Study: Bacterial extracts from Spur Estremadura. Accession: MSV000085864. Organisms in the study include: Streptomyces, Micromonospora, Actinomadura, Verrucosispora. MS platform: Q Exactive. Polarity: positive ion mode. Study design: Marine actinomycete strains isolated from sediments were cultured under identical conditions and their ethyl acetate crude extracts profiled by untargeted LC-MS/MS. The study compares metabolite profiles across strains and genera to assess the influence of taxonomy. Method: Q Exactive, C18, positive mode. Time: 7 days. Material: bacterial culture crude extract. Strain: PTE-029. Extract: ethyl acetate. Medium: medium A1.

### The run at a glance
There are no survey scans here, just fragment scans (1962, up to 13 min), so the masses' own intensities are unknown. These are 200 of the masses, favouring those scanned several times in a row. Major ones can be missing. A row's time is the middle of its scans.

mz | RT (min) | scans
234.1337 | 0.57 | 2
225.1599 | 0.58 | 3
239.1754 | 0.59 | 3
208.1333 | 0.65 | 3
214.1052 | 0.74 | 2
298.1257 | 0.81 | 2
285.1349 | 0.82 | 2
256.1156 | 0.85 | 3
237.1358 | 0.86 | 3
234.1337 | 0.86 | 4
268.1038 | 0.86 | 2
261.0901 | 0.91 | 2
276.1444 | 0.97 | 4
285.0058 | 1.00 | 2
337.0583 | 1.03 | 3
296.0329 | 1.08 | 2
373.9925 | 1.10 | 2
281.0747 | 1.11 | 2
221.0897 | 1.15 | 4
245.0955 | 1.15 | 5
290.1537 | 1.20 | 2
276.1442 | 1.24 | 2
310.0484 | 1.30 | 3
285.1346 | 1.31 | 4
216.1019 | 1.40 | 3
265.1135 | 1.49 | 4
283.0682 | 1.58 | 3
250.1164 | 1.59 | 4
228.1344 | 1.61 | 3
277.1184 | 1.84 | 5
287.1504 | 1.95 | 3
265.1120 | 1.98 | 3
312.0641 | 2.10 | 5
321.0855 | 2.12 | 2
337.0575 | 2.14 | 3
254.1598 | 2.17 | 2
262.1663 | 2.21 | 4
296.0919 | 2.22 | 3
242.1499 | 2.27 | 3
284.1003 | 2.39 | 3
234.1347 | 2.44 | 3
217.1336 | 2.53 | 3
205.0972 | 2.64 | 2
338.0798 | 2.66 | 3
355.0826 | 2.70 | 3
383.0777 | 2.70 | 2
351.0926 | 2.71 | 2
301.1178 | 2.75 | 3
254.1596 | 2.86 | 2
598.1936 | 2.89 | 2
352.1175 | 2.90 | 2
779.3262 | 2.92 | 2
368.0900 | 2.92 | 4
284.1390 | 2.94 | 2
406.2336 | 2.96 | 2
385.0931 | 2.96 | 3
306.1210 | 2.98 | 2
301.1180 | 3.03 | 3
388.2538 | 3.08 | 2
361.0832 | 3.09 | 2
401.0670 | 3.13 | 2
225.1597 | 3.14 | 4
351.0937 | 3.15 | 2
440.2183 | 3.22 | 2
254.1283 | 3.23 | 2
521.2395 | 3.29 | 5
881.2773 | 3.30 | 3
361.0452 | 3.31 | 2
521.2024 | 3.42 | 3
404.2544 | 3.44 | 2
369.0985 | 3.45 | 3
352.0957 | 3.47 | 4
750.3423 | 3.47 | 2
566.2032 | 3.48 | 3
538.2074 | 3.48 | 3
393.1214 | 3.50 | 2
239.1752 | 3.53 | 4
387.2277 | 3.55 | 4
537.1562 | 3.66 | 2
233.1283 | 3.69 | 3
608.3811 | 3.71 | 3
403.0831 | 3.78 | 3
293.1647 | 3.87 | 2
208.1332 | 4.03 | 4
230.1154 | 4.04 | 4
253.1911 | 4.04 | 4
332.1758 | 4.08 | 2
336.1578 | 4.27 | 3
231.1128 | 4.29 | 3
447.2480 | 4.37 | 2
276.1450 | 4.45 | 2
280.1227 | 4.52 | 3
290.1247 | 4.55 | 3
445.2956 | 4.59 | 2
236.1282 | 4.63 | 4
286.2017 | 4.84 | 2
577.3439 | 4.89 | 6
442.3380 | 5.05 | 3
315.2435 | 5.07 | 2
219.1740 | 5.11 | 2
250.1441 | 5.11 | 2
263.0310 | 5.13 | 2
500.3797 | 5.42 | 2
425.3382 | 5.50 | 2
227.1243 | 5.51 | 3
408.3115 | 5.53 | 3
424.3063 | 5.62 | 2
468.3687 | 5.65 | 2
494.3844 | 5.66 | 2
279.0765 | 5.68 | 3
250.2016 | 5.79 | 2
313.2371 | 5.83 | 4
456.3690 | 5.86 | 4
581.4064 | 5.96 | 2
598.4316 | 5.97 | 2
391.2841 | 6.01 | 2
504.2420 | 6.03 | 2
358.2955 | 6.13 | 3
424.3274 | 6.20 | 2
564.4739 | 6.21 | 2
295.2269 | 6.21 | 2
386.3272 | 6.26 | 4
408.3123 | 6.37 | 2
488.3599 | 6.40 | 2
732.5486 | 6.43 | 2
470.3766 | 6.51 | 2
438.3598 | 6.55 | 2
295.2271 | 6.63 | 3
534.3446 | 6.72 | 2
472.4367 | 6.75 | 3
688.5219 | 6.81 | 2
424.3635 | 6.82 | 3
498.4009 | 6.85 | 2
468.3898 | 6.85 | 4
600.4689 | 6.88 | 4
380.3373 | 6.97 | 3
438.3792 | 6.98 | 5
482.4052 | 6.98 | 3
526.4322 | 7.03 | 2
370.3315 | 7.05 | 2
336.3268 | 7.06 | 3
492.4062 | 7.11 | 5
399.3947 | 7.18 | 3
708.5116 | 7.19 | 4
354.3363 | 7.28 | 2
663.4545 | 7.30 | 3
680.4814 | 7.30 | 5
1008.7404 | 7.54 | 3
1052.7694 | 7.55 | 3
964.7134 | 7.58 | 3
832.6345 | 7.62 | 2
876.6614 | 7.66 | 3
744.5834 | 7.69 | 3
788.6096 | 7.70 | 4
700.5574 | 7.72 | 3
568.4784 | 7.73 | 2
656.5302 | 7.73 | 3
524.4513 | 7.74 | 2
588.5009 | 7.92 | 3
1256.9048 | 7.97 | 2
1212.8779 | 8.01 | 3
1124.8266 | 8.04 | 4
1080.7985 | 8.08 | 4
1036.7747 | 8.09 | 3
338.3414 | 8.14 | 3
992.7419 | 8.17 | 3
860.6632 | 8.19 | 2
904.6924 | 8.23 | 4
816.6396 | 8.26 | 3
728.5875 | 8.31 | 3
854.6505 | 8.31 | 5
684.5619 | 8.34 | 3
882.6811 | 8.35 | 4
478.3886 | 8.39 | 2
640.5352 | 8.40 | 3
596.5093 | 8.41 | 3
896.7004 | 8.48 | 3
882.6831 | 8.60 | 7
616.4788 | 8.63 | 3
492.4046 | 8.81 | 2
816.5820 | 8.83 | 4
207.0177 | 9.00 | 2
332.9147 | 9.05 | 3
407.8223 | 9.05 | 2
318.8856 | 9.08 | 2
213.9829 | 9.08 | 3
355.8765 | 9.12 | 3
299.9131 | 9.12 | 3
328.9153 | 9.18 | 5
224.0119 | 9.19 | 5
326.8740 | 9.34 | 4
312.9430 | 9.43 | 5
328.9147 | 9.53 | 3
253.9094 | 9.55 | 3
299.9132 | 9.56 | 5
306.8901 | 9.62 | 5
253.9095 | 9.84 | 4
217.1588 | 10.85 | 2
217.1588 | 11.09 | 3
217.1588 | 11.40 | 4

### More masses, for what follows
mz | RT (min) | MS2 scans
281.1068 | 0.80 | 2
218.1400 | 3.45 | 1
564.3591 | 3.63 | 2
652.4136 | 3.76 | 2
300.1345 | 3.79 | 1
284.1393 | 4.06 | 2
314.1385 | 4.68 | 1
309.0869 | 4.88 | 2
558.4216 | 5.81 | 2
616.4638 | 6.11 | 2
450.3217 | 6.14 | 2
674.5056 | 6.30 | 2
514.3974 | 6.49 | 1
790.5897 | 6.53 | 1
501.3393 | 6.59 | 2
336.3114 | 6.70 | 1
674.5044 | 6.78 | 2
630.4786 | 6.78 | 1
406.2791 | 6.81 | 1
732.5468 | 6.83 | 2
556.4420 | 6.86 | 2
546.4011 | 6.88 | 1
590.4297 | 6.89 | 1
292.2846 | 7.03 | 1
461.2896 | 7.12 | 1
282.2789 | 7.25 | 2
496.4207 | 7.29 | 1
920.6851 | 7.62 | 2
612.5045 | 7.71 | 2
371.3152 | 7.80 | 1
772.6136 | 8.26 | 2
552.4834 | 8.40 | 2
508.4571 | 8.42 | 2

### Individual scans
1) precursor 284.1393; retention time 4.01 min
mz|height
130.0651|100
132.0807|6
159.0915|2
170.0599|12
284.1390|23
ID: Level 2: cyclo(L-Trp-L-Pro) | C16H17N3O2 | [M+H]+ | O=C1NC(Cc2c[nH]c3ccccc23)C(=O)N2CCCC12 A positional isomer or stereoisomer could give the same spectrum. (Organic acids and derivatives / Carboxylic acids and derivatives).
Peak formulas, by exact mass: 130.0651 C9H8N+ indolylmethyl (quinolinium); 132.0807 C9H10N+ from *Cc1c[nH]c2ccccc12; 159.0915 C10H11N2+ tryptophan immonium; 170.0599 C11H8NO+ (C5H10N2O lost); 284.1390 precursor

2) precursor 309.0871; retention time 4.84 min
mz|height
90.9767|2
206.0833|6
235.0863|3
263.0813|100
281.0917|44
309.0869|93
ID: [M+H]+ of C17H12N2O4, probably Flazin, O=C(O)c1cc2c([nH]c3ccccc32)c(-c2ccc(CO)o2)n1.
Structure candidates for C17H12N2O4 [M+H]+, most likely first: Flazin, O=C(O)c1cc2c([nH]c3ccccc32)c(-c2ccc(CO)o2)n1: 76%; none of these: 24%
Peak formulas, by exact mass: 263.0813 C16H11N2O2+ (CH2O2 lost); 281.0917 C16H13N2O3+ (CO lost); 309.0869 precursor

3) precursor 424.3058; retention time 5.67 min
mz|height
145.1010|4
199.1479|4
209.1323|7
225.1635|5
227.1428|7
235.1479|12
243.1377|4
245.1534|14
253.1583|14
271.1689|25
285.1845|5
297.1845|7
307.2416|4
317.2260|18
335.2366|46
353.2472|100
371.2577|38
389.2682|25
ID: Tentatively 7-Ketodeoxycholic acid, CC(CCC(=O)O)C1CCC2C3C(=O)CC4CC(O)CCC4(C)C3CC(O)C12C (C24H38O5, [M+NH4]+). Class: Steroids and steroid derivatives.
Structure candidates for C24H38O5 [M+NH4]+, most likely first: 7-Ketodeoxycholic acid, CC(CCC(=O)O)C1CCC2C3C(=O)CC4CC(O)CCC4(C)C3CC(O)C12C: 66%; none of these: 34%
Peak formulas, by exact mass: 209.1323 C16H17+; 225.1635 C17H21+; 227.1428 C16H19O+; 335.2366 C24H31O+; 353.2472 C24H33O2+; 371.2577 C24H35O3+ (2 H2O + NH3 lost); 389.2682 C24H37O4+ (H2O + NH3 lost)

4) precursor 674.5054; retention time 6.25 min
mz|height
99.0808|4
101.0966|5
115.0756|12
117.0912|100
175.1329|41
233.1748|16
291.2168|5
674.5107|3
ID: [M+NH4]+ of C33H68O12, probably PPG (11), CC(O)COC(C)COC(C)COC(C)COC(C)COC(C)COC(C)COC(C)COC(C)COC(C)COC(C)CO. Class: Organooxygen compounds.
Structure candidates for C33H68O12 [M+NH4]+, most likely first: PPG (11), CC(O)COC(C)COC(C)COC(C)COC(C)COC(C)COC(C)COC(C)COC(C)COC(C)COC(C)CO: 71%; none of these: 29%
Peak formulas, by exact mass: 101.0966 C6H13O+; 115.0756 C6H11O2+; 117.0912 C6H13O2+; 175.1329 C9H19O3+; 233.1748 C12H25O4+; 291.2168 C15H31O5+; 674.5107 precursor

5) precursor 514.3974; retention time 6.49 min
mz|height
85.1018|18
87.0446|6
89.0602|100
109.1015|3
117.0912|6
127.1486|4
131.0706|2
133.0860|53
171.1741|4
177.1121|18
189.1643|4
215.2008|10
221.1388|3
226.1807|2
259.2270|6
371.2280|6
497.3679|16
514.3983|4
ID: Tentatively CCCCCCCCCOCCOCCOCCOCCOCCOCCOCCOCCO (C25H52O9, [M+NH4]+). Class: Organooxygen compounds.
Structure candidates for C25H52O9 [M+NH4]+, most likely first: CCCCCCCCCOCCOCCOCCOCCOCCOCCOCCOCCO: 64%; none of these: 36%
Peak formulas, by exact mass: 85.1018 C6H13+; 87.0446 C4H7O2+; 89.0602 C4H9O2+; 117.0912 C6H13O2+; 133.0860 C6H13O3+; 171.1741 C11H23O+; 177.1121 C8H17O4+; 189.1643 C14H21+; 215.2008 C13H27O2+; 259.2270 C15H31O3+; 371.2280 C16H35O9+ (C9H21N lost); 497.3679 C25H53O9+ (NH3 lost); 514.3983 precursor

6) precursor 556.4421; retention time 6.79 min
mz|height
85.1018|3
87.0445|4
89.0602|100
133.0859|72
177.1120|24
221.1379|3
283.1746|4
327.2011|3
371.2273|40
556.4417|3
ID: Likely Octaethylene glycol monododecyl ether, CCCCCCCCCCCCOCCOCCOCCOCCOCCOCCOCCOCCO or a close isomer (C28H58O9, [M+NH4]+). Class: Organooxygen compounds.
Peak formulas, by exact mass: 87.0445 C4H7O2+; 89.0602 C4H9O2+; 133.0859 C6H13O3+; 177.1120 C8H17O4+; 371.2273 C16H35O9+ (C12H27N lost); 556.4417 precursor

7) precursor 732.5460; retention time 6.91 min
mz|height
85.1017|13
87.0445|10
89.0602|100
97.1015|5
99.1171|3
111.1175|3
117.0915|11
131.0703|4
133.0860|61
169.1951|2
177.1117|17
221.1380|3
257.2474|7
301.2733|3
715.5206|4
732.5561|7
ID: [M+NH4]+ of C36H74O13; a weak lead is CCCCCCCCCCCCOCCOCCOCCOCCOCCOCCOCCOCCOCCOCCOCCOCCO or something close to it. Class: Organooxygen compounds.
Peak formulas, by exact mass: 85.1017 C6H13+; 87.0445 C4H7O2+; 89.0602 C4H9O2+; 97.1015 C7H13+; 117.0915 C6H13O2+; 131.0703 C6H11O3+; 133.0860 C6H13O3+; 177.1117 C8H17O4+; 257.2474 C16H33O2+

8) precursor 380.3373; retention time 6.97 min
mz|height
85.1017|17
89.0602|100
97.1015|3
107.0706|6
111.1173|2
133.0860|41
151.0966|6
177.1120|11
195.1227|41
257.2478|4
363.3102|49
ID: Likely 3,6,9,12-Tetraoxatetracosan-1-ol, CCCCCCCCCCCCOCCOCCOCCOCCO or a close isomer (C20H42O5, [M+NH4]+). Class: Organooxygen compounds.
Peak formulas, by exact mass: 85.1017 C6H13+; 107.0706 C4H11O3+; 151.0966 C6H15O4+; 195.1227 C8H19O5+ (C12H27N lost); 363.3102 C20H43O5+ (NH3 lost)

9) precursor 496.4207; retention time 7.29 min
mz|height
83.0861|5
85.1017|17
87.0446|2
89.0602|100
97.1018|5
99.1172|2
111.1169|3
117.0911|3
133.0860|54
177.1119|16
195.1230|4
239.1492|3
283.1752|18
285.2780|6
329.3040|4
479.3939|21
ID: [M+NH4]+ of C26H54O7; a weak lead is 3,6,9,12,15,18-Hexaoxadotriacontan-1-ol, CCCCCCCCCCCCCCOCCOCCOCCOCCOCCOCCO or something close to it. Class: Organooxygen compounds.
Peak formulas, by exact mass: 83.0861 C6H11+; 85.1017 C6H13+; 97.1018 C7H13+; 283.1752 C12H27O7+; 479.3939 C26H55O7+ (NH3 lost)

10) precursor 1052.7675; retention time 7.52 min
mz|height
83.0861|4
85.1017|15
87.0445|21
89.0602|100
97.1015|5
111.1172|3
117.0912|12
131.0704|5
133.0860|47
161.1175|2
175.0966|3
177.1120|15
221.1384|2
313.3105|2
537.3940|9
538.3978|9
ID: [M+NH4]+ of C52H106O19; a weak lead is CCCCCCCCCCCCCCCCOCCOCCOCCOCCOCCOCCOCCOCCOCCOCCOCCOCCOCCOCCOCCOCCOCCOCCO or something close to it. Class: Organooxygen compounds.
Peak formulas, by exact mass: 85.1017 C6H13+; 87.0445 C4H7O2+; 89.0602 C4H9O2+; 97.1015 C7H13+; 117.0912 C6H13O2+; 131.0704 C6H11O3+; 133.0860 C6H13O3+; 177.1120 C8H17O4+

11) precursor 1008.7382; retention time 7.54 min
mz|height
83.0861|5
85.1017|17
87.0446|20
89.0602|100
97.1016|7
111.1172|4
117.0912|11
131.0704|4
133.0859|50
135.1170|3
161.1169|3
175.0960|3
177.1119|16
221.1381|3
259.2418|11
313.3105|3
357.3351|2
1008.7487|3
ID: [M+NH4]+ of C50H102O18; a weak lead is CCCCCCCCCCCCCCCCOCCOCCOCCOCCOCCOCCOCCOCCOCCOCCOCCOCCOCCOCCOCCOCCOCCO or something close to it.
Peak formulas, by exact mass: 83.0861 C6H11+; 85.1017 C6H13+; 87.0446 C4H7O2+; 89.0602 C4H9O2+; 97.1016 C7H13+; 117.0912 C6H13O2+; 131.0704 C6H11O3+; 133.0859 C6H13O3+; 177.1119 C8H17O4+; 259.2418 C19H31+; 1008.7487 precursor

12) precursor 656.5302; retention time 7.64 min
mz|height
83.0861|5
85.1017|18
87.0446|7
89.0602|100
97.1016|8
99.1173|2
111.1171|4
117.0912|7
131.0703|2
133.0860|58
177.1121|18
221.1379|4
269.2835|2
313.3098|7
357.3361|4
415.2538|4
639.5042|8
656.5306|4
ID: [M+NH4]+ of C34H70O10; a weak lead is CCCCCCCCCCCCCCCCOCCOCCOCCOCCOCCOCCOCCOCCOCCO or something close to it. Class: Organooxygen compounds.
Peak formulas, by exact mass: 83.0861 C6H11+; 85.1017 C6H13+; 87.0446 C4H7O2+; 97.1016 C7H13+; 111.1171 C8H15+; 117.0912 C6H13O2+; 313.3098 C20H41O2+; 639.5042 C34H71O10+ (NH3 lost); 656.5306 precursor

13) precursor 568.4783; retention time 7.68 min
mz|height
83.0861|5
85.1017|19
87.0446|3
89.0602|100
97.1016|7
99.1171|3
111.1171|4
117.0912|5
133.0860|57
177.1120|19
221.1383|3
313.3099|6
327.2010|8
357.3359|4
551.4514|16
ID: [M+NH4]+ of C30H62O8; a weak lead is CCCCCCCCCCCCCCCCOCCOCCOCCOCCOCCOCCOCCO or something close to it. Class: Organooxygen compounds.
Peak formulas, by exact mass: 83.0861 C6H11+; 85.1017 C6H13+; 97.1016 C7H13+; 117.0912 C6H13O2+; 327.2010 C14H31O8+; 551.4514 C30H63O8+ (NH3 lost)

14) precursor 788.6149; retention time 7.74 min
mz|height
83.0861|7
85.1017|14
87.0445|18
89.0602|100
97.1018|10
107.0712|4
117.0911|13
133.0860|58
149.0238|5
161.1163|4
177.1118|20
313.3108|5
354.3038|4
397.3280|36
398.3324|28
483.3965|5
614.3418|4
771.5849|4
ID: [M+NH4]+ of C40H82O13; a weak lead is CCCCCCCCCCCCCCCCOCCOCCOCCOCCOCCOCCOCCOCCOCCOCCOCCOCCO or something close to it.
Peak formulas, by exact mass: 83.0861 C6H11+; 85.1017 C6H13+; 87.0445 C4H7O2+; 89.0602 C4H9O2+; 97.1018 C7H13+; 117.0911 C6H13O2+; 133.0860 C6H13O3+; 149.0238 C8H5O3+; 177.1118 C8H17O4+; 313.3108 C20H41O2+; 771.5849 C40H83O13+ (NH3 lost)

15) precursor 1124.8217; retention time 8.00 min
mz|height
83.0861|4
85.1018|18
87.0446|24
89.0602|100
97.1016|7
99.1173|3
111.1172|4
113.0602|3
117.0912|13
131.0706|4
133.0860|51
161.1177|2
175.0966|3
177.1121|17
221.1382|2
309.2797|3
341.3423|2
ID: [M+NH4]+ of C56H114O20; a weak lead is CCCCCCCCCCCCCCCCCCOCCOCCOCCOCCOCCOCCOCCOCCOCCOCCOCCOCCOCCOCCOCCOCCOCCOCCOCCO or something close to it.
Structure candidates for C56H114O20 [M+NH4]+, most likely first: CCCCCCCCCCCCCCCCCCOCCOCCOCCOCCOCCOCCOCCOCCOCCOCCOCCOCCOCCOCCOCCOCCOCCOCCOCCO: 41%; none of these: 59%
Peak formulas, by exact mass: 83.0861 C6H11+; 85.1018 C6H13+; 87.0446 C4H7O2+; 89.0602 C4H9O2+; 97.1016 C7H13+; 117.0912 C6H13O2+; 133.0860 C6H13O3+; 177.1121 C8H17O4+

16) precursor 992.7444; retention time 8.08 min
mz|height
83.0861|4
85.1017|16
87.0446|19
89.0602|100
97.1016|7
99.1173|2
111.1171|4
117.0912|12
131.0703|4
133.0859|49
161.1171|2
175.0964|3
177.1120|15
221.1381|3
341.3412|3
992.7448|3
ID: [M+NH4]+ of C50H102O17; a weak lead is CCCCCCCCCCCCCCCCCCOCCOCCOCCOCCOCCOCCOCCOCCOCCOCCOCCOCCOCCOCCOCCOCCO or something close to it.
Peak formulas, by exact mass: 83.0861 C6H11+; 85.1017 C6H13+; 87.0446 C4H7O2+; 89.0602 C4H9O2+; 97.1016 C7H13+; 111.1171 C8H15+; 117.0912 C6H13O2+; 131.0703 C6H11O3+; 133.0859 C6H13O3+; 177.1120 C8H17O4+; 992.7448 precursor

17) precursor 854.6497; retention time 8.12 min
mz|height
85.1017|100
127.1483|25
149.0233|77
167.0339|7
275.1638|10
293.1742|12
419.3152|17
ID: [2M+NH4]+ of C26H42O4; a weak lead is Diisononyl phthalate, CC(C)CCCCCCOC(=O)c1ccccc1C(=O)OCCCCCCC(C)C or something close to it. Class: Benzene and substituted derivatives. This ion alone may not settle the call.
Peak formulas, by exact mass: 85.1017 C6H13+; 127.1483 C9H19+; 149.0233 C8H5O3+; 167.0339 C8H7O4+; 275.1638 C17H23O3+; 293.1742 C17H25O4+; 419.3152 C26H43O4+

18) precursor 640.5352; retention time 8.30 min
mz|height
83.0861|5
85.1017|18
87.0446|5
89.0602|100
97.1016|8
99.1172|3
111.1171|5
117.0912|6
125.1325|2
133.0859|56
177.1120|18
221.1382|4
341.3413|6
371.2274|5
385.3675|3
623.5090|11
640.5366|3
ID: [M+NH4]+ of C34H70O9; a weak lead is CCCCCCCCCCCCCCCCCCOCCOCCOCCOCCOCCOCCOCCOCCO or something close to it. Class: Organooxygen compounds.
Peak formulas, by exact mass: 83.0861 C6H11+; 85.1017 C6H13+; 87.0446 C4H7O2+; 97.1016 C7H13+; 111.1171 C8H15+; 117.0912 C6H13O2+; 341.3413 C22H45O2+; 371.2274 C16H35O9+; 623.5090 C34H71O9+ (NH3 lost); 640.5366 precursor

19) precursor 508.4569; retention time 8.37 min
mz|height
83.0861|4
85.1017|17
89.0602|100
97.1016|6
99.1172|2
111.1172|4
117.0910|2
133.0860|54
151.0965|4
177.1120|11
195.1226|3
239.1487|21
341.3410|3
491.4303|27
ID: [M+NH4]+ of C28H58O6; a weak lead is 2-[2-[2-[2-(2-octadecoxyethoxy)ethoxy]ethoxy]ethoxy]ethanol, CCCCCCCCCCCCCCCCCCOCCOCCOCCOCCOCCO or something close to it. Class: Organooxygen compounds.
Peak formulas, by exact mass: 85.1017 C6H13+; 97.1016 C7H13+; 151.0965 C6H15O4+; 239.1487 C10H23O6+; 491.4303 C28H59O6+ (NH3 lost)

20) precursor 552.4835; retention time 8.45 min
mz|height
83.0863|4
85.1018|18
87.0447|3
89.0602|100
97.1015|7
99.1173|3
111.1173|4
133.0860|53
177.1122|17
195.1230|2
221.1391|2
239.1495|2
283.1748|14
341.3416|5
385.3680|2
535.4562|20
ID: Likely CCCCCCCCCCCCCCCCCCOCCOCCOCCOCCOCCOCCO or a close isomer (C30H62O7, [M+NH4]+). Class: Organooxygen compounds.
Peak formulas, by exact mass: 85.1018 C6H13+; 97.1015 C7H13+; 283.1748 C12H27O7+; 535.4562 C30H63O7+ (NH3 lost)

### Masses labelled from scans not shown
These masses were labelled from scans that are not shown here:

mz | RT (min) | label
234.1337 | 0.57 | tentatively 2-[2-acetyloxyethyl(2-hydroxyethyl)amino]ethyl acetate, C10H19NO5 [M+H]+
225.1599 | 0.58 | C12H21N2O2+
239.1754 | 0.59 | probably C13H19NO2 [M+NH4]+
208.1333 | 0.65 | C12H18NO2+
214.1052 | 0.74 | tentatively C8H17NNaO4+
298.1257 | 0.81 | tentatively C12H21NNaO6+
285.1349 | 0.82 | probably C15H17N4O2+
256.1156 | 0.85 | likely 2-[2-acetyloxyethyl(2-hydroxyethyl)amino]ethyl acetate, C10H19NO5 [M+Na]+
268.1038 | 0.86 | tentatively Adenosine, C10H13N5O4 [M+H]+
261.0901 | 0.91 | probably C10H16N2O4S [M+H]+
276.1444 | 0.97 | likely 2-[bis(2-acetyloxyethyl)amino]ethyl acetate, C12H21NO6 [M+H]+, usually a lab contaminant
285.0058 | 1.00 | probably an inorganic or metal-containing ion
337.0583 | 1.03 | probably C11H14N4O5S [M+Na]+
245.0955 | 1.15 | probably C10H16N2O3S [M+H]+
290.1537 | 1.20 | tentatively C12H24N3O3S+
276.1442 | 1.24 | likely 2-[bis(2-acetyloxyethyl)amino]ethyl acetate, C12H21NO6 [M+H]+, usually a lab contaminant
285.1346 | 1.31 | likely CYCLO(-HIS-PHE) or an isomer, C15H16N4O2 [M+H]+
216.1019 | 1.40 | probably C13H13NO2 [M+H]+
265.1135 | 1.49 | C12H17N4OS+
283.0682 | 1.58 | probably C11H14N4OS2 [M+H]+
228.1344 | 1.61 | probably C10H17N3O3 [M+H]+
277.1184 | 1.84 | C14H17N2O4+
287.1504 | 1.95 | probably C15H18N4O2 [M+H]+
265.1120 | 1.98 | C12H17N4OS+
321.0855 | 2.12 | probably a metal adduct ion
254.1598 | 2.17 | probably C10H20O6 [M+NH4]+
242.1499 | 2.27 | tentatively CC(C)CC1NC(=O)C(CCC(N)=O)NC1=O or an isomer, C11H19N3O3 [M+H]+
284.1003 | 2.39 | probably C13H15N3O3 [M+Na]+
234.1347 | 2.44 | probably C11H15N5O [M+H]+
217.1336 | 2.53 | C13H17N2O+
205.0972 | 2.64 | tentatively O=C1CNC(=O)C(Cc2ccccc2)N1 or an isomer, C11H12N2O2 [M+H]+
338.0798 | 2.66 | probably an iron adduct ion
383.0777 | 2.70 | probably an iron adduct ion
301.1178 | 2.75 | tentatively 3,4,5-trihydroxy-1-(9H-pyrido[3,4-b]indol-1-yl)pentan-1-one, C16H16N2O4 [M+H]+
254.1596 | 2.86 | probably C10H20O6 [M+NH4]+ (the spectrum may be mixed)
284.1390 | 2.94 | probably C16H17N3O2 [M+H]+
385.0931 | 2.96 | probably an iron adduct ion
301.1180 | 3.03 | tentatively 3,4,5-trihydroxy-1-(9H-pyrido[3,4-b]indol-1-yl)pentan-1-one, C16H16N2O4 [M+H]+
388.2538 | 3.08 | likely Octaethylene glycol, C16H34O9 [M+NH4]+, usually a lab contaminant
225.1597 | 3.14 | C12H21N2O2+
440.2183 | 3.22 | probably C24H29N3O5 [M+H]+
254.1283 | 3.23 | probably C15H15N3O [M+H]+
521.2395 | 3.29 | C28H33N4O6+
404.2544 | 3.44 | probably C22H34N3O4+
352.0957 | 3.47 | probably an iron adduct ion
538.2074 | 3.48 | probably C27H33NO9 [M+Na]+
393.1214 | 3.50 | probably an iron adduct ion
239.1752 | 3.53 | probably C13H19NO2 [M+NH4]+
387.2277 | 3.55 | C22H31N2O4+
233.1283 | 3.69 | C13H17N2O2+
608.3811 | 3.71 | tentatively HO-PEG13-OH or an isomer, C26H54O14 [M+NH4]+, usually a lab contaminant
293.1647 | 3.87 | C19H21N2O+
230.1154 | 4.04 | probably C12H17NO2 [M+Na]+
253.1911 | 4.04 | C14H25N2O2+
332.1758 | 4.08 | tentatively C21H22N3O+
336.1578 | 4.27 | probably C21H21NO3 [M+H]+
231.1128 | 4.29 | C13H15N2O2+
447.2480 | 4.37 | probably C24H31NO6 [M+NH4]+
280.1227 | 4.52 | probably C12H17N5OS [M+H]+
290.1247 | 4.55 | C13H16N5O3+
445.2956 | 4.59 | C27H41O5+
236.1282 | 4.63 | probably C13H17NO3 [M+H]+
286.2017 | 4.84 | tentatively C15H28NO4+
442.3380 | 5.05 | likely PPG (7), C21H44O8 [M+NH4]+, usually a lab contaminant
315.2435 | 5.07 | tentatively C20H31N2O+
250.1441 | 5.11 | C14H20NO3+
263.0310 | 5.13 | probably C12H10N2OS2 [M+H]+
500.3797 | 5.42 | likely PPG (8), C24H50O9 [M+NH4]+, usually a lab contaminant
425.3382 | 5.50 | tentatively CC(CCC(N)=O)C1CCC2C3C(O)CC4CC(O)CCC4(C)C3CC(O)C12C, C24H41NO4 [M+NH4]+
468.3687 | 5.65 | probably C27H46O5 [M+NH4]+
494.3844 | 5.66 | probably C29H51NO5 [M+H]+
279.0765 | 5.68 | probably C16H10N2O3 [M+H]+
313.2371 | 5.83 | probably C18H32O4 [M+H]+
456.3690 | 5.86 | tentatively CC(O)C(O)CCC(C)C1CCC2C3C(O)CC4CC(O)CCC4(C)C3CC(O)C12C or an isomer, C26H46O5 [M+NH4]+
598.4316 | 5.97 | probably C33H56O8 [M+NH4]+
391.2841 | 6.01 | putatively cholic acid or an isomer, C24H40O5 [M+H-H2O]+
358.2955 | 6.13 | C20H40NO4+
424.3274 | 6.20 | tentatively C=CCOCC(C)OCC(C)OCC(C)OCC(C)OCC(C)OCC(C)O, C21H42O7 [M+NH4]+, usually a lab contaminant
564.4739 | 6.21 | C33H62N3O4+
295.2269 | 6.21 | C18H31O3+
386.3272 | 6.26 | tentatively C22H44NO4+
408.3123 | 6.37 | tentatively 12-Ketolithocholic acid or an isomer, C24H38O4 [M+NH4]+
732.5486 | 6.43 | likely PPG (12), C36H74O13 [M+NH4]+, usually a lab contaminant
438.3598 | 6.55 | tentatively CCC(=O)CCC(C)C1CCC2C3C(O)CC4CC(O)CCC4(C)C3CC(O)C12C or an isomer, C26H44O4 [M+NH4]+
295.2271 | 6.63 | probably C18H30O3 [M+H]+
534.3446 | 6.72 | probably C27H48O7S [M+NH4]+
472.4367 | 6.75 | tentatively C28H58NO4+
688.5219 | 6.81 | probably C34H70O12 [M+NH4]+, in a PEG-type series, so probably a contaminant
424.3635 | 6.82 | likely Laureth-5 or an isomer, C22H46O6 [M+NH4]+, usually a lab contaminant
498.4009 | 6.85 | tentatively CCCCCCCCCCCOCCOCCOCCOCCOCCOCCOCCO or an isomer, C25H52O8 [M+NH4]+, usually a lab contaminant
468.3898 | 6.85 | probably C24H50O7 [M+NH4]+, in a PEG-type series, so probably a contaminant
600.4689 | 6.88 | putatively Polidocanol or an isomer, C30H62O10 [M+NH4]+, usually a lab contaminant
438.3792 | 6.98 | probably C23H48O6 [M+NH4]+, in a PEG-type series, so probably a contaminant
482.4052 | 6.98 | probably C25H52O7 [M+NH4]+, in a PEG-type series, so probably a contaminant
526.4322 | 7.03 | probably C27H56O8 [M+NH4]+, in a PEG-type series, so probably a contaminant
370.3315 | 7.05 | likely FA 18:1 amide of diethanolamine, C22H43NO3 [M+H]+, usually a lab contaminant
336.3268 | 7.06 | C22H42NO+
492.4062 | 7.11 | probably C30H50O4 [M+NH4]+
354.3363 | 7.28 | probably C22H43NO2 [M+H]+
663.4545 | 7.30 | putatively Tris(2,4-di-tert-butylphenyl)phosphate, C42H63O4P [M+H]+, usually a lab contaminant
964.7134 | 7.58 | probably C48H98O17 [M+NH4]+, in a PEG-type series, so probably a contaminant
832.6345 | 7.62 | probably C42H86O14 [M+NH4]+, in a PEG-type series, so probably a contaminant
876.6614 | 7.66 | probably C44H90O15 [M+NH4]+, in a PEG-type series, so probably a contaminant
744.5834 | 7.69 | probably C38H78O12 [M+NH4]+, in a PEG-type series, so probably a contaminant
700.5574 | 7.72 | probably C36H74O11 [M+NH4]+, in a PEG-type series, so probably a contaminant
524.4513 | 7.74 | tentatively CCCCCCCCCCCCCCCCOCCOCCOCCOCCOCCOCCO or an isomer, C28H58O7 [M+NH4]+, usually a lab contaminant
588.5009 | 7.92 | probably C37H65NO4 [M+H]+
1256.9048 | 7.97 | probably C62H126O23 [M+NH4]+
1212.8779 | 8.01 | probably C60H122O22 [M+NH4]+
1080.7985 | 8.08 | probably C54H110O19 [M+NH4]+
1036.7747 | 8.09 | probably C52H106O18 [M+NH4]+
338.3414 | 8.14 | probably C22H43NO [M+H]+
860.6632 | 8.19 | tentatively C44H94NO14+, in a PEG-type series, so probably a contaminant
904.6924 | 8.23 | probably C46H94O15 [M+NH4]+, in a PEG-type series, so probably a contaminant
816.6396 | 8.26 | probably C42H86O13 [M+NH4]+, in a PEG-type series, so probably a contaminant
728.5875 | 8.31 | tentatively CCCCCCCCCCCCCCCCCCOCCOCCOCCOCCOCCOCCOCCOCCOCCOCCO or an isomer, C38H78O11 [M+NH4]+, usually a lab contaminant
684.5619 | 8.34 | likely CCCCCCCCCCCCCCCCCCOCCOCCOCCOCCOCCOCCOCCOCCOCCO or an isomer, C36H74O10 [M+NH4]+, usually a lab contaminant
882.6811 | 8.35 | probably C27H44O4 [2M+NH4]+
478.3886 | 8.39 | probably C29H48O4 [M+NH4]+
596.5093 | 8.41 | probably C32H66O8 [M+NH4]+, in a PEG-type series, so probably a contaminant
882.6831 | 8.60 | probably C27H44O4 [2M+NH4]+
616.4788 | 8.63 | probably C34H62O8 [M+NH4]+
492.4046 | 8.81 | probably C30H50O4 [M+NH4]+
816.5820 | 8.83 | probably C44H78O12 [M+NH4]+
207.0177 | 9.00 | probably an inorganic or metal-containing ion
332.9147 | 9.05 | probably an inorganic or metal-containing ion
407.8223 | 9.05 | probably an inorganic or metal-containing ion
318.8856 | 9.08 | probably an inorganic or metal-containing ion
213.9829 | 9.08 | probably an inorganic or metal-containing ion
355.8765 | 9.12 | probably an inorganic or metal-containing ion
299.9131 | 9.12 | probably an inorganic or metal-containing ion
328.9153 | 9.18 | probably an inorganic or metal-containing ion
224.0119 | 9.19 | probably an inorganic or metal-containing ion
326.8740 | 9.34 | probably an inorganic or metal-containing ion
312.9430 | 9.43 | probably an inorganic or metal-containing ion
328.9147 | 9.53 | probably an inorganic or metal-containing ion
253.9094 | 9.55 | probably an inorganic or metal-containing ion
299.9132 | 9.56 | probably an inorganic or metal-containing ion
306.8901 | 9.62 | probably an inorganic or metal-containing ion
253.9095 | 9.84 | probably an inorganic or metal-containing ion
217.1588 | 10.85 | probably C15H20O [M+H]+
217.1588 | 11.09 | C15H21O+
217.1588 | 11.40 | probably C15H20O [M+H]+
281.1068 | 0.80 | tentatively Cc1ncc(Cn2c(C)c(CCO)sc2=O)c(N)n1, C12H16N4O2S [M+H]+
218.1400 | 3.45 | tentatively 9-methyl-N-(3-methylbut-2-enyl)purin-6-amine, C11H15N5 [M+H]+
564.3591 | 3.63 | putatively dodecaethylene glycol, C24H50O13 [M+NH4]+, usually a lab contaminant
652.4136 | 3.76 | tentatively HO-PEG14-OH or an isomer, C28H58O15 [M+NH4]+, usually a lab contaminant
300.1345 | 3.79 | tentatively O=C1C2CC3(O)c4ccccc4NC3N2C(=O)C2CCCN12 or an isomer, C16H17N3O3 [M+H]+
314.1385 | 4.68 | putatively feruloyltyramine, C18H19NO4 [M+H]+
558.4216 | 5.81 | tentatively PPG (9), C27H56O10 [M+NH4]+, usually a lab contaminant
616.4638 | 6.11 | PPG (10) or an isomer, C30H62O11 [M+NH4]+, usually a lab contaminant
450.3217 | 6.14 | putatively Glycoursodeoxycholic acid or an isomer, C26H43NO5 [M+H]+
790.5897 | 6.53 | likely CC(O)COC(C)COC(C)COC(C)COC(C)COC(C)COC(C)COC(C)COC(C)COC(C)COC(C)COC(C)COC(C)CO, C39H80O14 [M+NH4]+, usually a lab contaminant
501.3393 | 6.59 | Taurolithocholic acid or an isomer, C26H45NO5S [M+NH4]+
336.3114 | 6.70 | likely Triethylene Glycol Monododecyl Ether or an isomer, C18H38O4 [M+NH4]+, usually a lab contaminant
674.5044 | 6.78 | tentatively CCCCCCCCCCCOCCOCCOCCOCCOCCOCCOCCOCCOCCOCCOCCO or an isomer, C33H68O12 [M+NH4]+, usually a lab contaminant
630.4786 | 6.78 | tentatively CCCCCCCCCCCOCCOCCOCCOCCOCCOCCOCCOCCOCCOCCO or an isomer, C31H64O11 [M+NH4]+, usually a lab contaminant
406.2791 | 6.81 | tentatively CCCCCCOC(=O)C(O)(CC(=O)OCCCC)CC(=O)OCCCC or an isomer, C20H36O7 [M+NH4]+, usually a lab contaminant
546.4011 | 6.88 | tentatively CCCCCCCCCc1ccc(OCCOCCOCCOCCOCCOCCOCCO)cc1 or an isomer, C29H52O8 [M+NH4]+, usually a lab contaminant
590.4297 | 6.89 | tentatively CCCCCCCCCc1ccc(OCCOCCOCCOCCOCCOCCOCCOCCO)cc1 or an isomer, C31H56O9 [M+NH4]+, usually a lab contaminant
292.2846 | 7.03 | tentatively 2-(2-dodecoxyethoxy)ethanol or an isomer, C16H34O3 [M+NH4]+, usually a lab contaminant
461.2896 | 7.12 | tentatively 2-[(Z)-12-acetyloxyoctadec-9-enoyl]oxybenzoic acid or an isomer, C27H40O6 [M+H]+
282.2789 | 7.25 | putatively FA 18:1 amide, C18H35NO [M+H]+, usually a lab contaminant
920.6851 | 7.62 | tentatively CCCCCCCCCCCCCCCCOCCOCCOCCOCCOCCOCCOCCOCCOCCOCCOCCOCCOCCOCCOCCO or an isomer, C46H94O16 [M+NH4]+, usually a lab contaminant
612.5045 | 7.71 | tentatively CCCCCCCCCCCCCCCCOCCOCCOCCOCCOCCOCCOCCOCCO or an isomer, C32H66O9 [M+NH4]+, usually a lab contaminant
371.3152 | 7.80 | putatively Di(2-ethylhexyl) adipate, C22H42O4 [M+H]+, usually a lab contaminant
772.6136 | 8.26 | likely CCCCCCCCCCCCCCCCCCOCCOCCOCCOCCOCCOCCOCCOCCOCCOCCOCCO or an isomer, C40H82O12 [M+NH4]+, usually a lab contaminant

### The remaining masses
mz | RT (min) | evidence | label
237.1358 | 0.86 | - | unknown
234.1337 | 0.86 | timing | probably [M+H]+ of the molecule that gives 256.1156 (C10H19NO5)
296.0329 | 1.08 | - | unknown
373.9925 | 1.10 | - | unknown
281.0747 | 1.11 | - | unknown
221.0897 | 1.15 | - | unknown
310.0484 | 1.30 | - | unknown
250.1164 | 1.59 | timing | probably [M+Na]+ of the molecule that gives 228.1344 (C10H17N3O3)
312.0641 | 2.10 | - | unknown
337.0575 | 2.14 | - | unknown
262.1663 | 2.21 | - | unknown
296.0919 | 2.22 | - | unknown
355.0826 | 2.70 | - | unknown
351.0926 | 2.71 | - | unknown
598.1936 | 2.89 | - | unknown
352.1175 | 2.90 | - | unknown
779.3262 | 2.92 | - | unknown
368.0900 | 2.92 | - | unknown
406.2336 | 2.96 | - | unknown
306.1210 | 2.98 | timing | probably [M+Na]+ of the molecule that gives 284.1390 (C16H17N3O2)
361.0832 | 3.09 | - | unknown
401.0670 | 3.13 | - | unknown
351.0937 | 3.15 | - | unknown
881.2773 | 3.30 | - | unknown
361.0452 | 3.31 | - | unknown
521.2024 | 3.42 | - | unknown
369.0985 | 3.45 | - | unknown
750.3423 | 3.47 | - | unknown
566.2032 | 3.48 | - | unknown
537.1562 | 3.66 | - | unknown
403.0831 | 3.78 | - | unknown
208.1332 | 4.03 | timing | probably [M+H]+ of the molecule that gives 230.1154 (C12H17NO2)
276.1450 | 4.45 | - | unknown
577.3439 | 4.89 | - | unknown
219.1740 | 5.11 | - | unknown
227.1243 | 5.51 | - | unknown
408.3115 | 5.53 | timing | probably [M+H]+ of the molecule that gives 425.3382 (C24H41NO4)
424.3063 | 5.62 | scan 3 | tentatively 7-Ketodeoxycholic acid, C24H38O5 [M+NH4]+
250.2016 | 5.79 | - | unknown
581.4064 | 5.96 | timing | probably [M+H]+ of the molecule that gives 598.4316 (C33H56O8)
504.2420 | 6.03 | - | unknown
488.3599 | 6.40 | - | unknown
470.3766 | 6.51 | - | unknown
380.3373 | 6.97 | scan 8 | likely 3,6,9,12-Tetraoxatetracosan-1-ol or an isomer, C20H42O5 [M+NH4]+, usually a lab contaminant
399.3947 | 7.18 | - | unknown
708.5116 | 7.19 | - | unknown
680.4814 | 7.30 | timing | probably [M+NH4]+ of the molecule that gives 663.4545 (putatively Tris(2,4-di-tert-butylphenyl)phosphate), usually a lab contaminant
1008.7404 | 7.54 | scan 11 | tentatively CCCCCCCCCCCCCCCCOCCOCCOCCOCCOCCOCCOCCOCCOCCOCCOCCOCCOCCOCCOCCOCCOCCO or an isomer, C50H102O18 [M+NH4]+, usually a lab contaminant
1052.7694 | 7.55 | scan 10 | tentatively CCCCCCCCCCCCCCCCOCCOCCOCCOCCOCCOCCOCCOCCOCCOCCOCCOCCOCCOCCOCCOCCOCCOCCO or an isomer, C52H106O19 [M+NH4]+, usually a lab contaminant
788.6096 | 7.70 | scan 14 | tentatively CCCCCCCCCCCCCCCCOCCOCCOCCOCCOCCOCCOCCOCCOCCOCCOCCOCCO or an isomer, C40H82O13 [M+NH4]+, usually a lab contaminant
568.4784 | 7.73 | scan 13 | tentatively CCCCCCCCCCCCCCCCOCCOCCOCCOCCOCCOCCOCCO or an isomer, C30H62O8 [M+NH4]+, usually a lab contaminant
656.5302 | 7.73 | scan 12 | tentatively CCCCCCCCCCCCCCCCOCCOCCOCCOCCOCCOCCOCCOCCOCCO or an isomer, C34H70O10 [M+NH4]+, usually a lab contaminant
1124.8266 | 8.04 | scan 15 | tentatively CCCCCCCCCCCCCCCCCCOCCOCCOCCOCCOCCOCCOCCOCCOCCOCCOCCOCCOCCOCCOCCOCCOCCOCCOCCO or an isomer, C56H114O20 [M+NH4]+, usually a lab contaminant
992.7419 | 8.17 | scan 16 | tentatively CCCCCCCCCCCCCCCCCCOCCOCCOCCOCCOCCOCCOCCOCCOCCOCCOCCOCCOCCOCCOCCOCCO or an isomer, C50H102O17 [M+NH4]+, usually a lab contaminant
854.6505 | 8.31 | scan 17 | tentatively Diisononyl phthalate or an isomer, C26H42O4 [2M+NH4]+, usually a lab contaminant
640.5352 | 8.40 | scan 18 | tentatively CCCCCCCCCCCCCCCCCCOCCOCCOCCOCCOCCOCCOCCOCCO or an isomer, C34H70O9 [M+NH4]+, usually a lab contaminant
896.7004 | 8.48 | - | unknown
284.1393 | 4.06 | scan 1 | putatively cyclo(L-Trp-L-Pro), C16H17N3O2 [M+H]+
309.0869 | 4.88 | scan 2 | likely Flazin, C17H12N2O4 [M+H]+
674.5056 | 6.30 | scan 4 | likely PPG (11), C33H68O12 [M+NH4]+, usually a lab contaminant
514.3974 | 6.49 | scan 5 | tentatively CCCCCCCCCOCCOCCOCCOCCOCCOCCOCCOCCO, C25H52O9 [M+NH4]+, usually a lab contaminant
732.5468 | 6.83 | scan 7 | tentatively CCCCCCCCCCCCOCCOCCOCCOCCOCCOCCOCCOCCOCCOCCOCCOCCO or an isomer, C36H74O13 [M+NH4]+, usually a lab contaminant
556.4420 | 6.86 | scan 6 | likely Octaethylene glycol monododecyl ether or an isomer, C28H58O9 [M+NH4]+, usually a lab contaminant
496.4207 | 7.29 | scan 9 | tentatively 3,6,9,12,15,18-Hexaoxadotriacontan-1-ol or an isomer, C26H54O7 [M+NH4]+, usually a lab contaminant
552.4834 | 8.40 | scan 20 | likely CCCCCCCCCCCCCCCCCCOCCOCCOCCOCCOCCOCCO or an isomer, C30H62O7 [M+NH4]+, usually a lab contaminant
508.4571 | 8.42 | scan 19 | tentatively 2-[2-[2-[2-(2-octadecoxyethoxy)ethoxy]ethoxy]ethoxy]ethanol or an isomer, C28H58O6 [M+NH4]+, usually a lab contaminant

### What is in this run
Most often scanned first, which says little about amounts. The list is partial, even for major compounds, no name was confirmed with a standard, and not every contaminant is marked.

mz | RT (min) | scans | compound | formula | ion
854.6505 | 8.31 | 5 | tentatively Diisononyl phthalate or an isomer, usually a lab contaminant | C26H42O4 | [2M+NH4]+
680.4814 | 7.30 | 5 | putatively Tris(2,4-di-tert-butylphenyl)phosphate, usually a lab contaminant | C42H63O4P | probably [M+NH4]+
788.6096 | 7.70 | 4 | tentatively CCCCCCCCCCCCCCCCOCCOCCOCCOCCOCCOCCOCCOCCOCCOCCOCCOCCO or an isomer, usually a lab contaminant | C40H82O13 | [M+NH4]+
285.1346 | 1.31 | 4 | likely CYCLO(-HIS-PHE) or an isomer | C15H16N4O2 | [M+H]+
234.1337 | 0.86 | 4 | likely 2-[2-acetyloxyethyl(2-hydroxyethyl)amino]ethyl acetate | C10H19NO5 | probably [M+H]+
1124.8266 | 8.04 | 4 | tentatively CCCCCCCCCCCCCCCCCCOCCOCCOCCOCCOCCOCCOCCOCCOCCOCCOCCOCCOCCOCCOCCOCCOCCOCCOCCO or an isomer, usually a lab contaminant | C56H114O20 | [M+NH4]+
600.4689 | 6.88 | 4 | putatively Polidocanol or an isomer, usually a lab contaminant | C30H62O10 | [M+NH4]+
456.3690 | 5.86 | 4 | tentatively CC(O)C(O)CCC(C)C1CCC2C3C(O)CC4CC(O)CCC4(C)C3CC(O)C12C or an isomer | C26H46O5 | [M+NH4]+
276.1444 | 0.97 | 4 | likely 2-[bis(2-acetyloxyethyl)amino]ethyl acetate, usually a lab contaminant | C12H21NO6 | [M+H]+
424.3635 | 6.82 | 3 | likely Laureth-5 or an isomer, usually a lab contaminant | C22H46O6 | [M+NH4]+
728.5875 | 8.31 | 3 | tentatively CCCCCCCCCCCCCCCCCCOCCOCCOCCOCCOCCOCCOCCOCCOCCOCCO or an isomer, usually a lab contaminant | C38H78O11 | [M+NH4]+
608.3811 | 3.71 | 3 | tentatively HO-PEG13-OH or an isomer, usually a lab contaminant | C26H54O14 | [M+NH4]+
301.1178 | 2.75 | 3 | tentatively 3,4,5-trihydroxy-1-(9H-pyrido[3,4-b]indol-1-yl)pentan-1-one | C16H16N2O4 | [M+H]+
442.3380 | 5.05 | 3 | likely PPG (7), usually a lab contaminant | C21H44O8 | [M+NH4]+
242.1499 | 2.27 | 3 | tentatively CC(C)CC1NC(=O)C(CCC(N)=O)NC1=O or an isomer | C11H19N3O3 | [M+H]+
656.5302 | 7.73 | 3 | tentatively CCCCCCCCCCCCCCCCOCCOCCOCCOCCOCCOCCOCCOCCOCCO or an isomer, usually a lab contaminant | C34H70O10 | [M+NH4]+
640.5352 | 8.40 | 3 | tentatively CCCCCCCCCCCCCCCCCCOCCOCCOCCOCCOCCOCCOCCOCCO or an isomer, usually a lab contaminant | C34H70O9 | [M+NH4]+
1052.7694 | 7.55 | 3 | tentatively CCCCCCCCCCCCCCCCOCCOCCOCCOCCOCCOCCOCCOCCOCCOCCOCCOCCOCCOCCOCCOCCOCCOCCO or an isomer, usually a lab contaminant | C52H106O19 | [M+NH4]+
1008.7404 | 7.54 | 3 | tentatively CCCCCCCCCCCCCCCCOCCOCCOCCOCCOCCOCCOCCOCCOCCOCCOCCOCCOCCOCCOCCOCCOCCO or an isomer, usually a lab contaminant | C50H102O18 | [M+NH4]+
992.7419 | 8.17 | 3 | tentatively CCCCCCCCCCCCCCCCCCOCCOCCOCCOCCOCCOCCOCCOCCOCCOCCOCCOCCOCCOCCOCCOCCO or an isomer, usually a lab contaminant | C50H102O17 | [M+NH4]+
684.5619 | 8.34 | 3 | likely CCCCCCCCCCCCCCCCCCOCCOCCOCCOCCOCCOCCOCCOCCOCCO or an isomer, usually a lab contaminant | C36H74O10 | [M+NH4]+
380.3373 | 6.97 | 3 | likely 3,6,9,12-Tetraoxatetracosan-1-ol or an isomer, usually a lab contaminant | C20H42O5 | [M+NH4]+
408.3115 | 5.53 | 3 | tentatively CC(CCC(N)=O)C1CCC2C3C(O)CC4CC(O)CCC4(C)C3CC(O)C12C | C24H41NO4 | probably [M+H]+
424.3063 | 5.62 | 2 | tentatively 7-Ketodeoxycholic acid | C24H38O5 | [M+NH4]+
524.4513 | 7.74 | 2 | tentatively CCCCCCCCCCCCCCCCOCCOCCOCCOCCOCCOCCO or an isomer, usually a lab contaminant | C28H58O7 | [M+NH4]+
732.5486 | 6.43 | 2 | likely PPG (12), usually a lab contaminant | C36H74O13 | [M+NH4]+
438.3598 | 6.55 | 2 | tentatively CCC(=O)CCC(C)C1CCC2C3C(O)CC4CC(O)CCC4(C)C3CC(O)C12C or an isomer | C26H44O4 | [M+NH4]+
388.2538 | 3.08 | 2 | likely Octaethylene glycol, usually a lab contaminant | C16H34O9 | [M+NH4]+
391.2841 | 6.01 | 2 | putatively cholic acid or an isomer | C24H40O5 | [M+H-H2O]+
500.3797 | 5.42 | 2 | likely PPG (8), usually a lab contaminant | C24H50O9 | [M+NH4]+
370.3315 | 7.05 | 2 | likely FA 18:1 amide of diethanolamine, usually a lab contaminant | C22H43NO3 | [M+H]+
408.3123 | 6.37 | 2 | tentatively 12-Ketolithocholic acid or an isomer | C24H38O4 | [M+NH4]+
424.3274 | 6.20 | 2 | tentatively C=CCOCC(C)OCC(C)OCC(C)OCC(C)OCC(C)OCC(C)O, usually a lab contaminant | C21H42O7 | [M+NH4]+
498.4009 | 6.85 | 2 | tentatively CCCCCCCCCCCOCCOCCOCCOCCOCCOCCOCCO or an isomer, usually a lab contaminant | C25H52O8 | [M+NH4]+
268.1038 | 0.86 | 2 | tentatively Adenosine | C10H13N5O4 | [M+H]+
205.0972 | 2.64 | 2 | tentatively O=C1CNC(=O)C(Cc2ccccc2)N1 or an isomer | C11H12N2O2 | [M+H]+
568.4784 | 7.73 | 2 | tentatively CCCCCCCCCCCCCCCCOCCOCCOCCOCCOCCOCCOCCO or an isomer, usually a lab contaminant | C30H62O8 | [M+NH4]+
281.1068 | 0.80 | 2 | tentatively Cc1ncc(Cn2c(C)c(CCO)sc2=O)c(N)n1 | C12H16N4O2S | [M+H]+
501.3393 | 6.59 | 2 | Taurolithocholic acid or an isomer | C26H45NO5S | [M+NH4]+
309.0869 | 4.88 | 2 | likely Flazin | C17H12N2O4 | [M+H]+
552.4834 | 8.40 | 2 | likely CCCCCCCCCCCCCCCCCCOCCOCCOCCOCCOCCOCCO or an isomer, usually a lab contaminant | C30H62O7 | [M+NH4]+
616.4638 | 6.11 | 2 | PPG (10) or an isomer, usually a lab contaminant | C30H62O11 | [M+NH4]+
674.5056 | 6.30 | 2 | likely PPG (11), usually a lab contaminant | C33H68O12 | [M+NH4]+
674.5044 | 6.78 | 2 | tentatively CCCCCCCCCCCOCCOCCOCCOCCOCCOCCOCCOCCOCCOCCOCCO or an isomer, usually a lab contaminant | C33H68O12 | [M+NH4]+
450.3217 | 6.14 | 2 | putatively Glycoursodeoxycholic acid or an isomer | C26H43NO5 | [M+H]+
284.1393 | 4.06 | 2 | putatively cyclo(L-Trp-L-Pro) | C16H17N3O2 | [M+H]+
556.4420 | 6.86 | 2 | likely Octaethylene glycol monododecyl ether or an isomer, usually a lab contaminant | C28H58O9 | [M+NH4]+
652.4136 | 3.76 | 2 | tentatively HO-PEG14-OH or an isomer, usually a lab contaminant | C28H58O15 | [M+NH4]+
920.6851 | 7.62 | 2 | tentatively CCCCCCCCCCCCCCCCOCCOCCOCCOCCOCCOCCOCCOCCOCCOCCOCCOCCOCCOCCOCCO or an isomer, usually a lab contaminant | C46H94O16 | [M+NH4]+
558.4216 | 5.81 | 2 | tentatively PPG (9), usually a lab contaminant | C27H56O10 | [M+NH4]+
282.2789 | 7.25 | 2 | putatively FA 18:1 amide, usually a lab contaminant | C18H35NO | [M+H]+
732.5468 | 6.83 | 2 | tentatively CCCCCCCCCCCCOCCOCCOCCOCCOCCOCCOCCOCCOCCOCCOCCOCCO or an isomer, usually a lab contaminant | C36H74O13 | [M+NH4]+
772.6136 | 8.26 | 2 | likely CCCCCCCCCCCCCCCCCCOCCOCCOCCOCCOCCOCCOCCOCCOCCOCCOCCO or an isomer, usually a lab contaminant | C40H82O12 | [M+NH4]+
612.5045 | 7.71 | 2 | tentatively CCCCCCCCCCCCCCCCOCCOCCOCCOCCOCCOCCOCCOCCO or an isomer, usually a lab contaminant | C32H66O9 | [M+NH4]+
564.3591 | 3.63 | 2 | putatively dodecaethylene glycol, usually a lab contaminant | C24H50O13 | [M+NH4]+
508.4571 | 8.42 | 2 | tentatively 2-[2-[2-[2-(2-octadecoxyethoxy)ethoxy]ethoxy]ethoxy]ethanol or an isomer, usually a lab contaminant | C28H58O6 | [M+NH4]+
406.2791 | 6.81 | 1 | tentatively CCCCCCOC(=O)C(O)(CC(=O)OCCCC)CC(=O)OCCCC or an isomer, usually a lab contaminant | C20H36O7 | [M+NH4]+
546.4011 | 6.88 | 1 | tentatively CCCCCCCCCc1ccc(OCCOCCOCCOCCOCCOCCOCCO)cc1 or an isomer, usually a lab contaminant | C29H52O8 | [M+NH4]+
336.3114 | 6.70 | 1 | likely Triethylene Glycol Monododecyl Ether or an isomer, usually a lab contaminant | C18H38O4 | [M+NH4]+
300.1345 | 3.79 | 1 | tentatively O=C1C2CC3(O)c4ccccc4NC3N2C(=O)C2CCCN12 or an isomer | C16H17N3O3 | [M+H]+
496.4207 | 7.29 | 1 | tentatively 3,6,9,12,15,18-Hexaoxadotriacontan-1-ol or an isomer, usually a lab contaminant | C26H54O7 | [M+NH4]+
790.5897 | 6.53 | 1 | likely CC(O)COC(C)COC(C)COC(C)COC(C)COC(C)COC(C)COC(C)COC(C)COC(C)COC(C)COC(C)COC(C)CO, usually a lab contaminant | C39H80O14 | [M+NH4]+
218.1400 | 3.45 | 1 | tentatively 9-methyl-N-(3-methylbut-2-enyl)purin-6-amine | C11H15N5 | [M+H]+
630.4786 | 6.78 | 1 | tentatively CCCCCCCCCCCOCCOCCOCCOCCOCCOCCOCCOCCOCCOCCO or an isomer, usually a lab contaminant | C31H64O11 | [M+NH4]+
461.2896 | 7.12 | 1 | tentatively 2-[(Z)-12-acetyloxyoctadec-9-enoyl]oxybenzoic acid or an isomer | C27H40O6 | [M+H]+
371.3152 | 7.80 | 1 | putatively Di(2-ethylhexyl) adipate, usually a lab contaminant | C22H42O4 | [M+H]+
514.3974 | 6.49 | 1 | tentatively CCCCCCCCCOCCOCCOCCOCCOCCOCCOCCOCCO, usually a lab contaminant | C25H52O9 | [M+NH4]+
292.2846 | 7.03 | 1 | tentatively 2-(2-dodecoxyethoxy)ethanol or an isomer, usually a lab contaminant | C16H34O3 | [M+NH4]+
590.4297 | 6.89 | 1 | tentatively CCCCCCCCCc1ccc(OCCOCCOCCOCCOCCOCCOCCOCCO)cc1 or an isomer, usually a lab contaminant | C31H56O9 | [M+NH4]+
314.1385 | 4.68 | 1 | putatively feruloyltyramine | C18H19NO4 | [M+H]+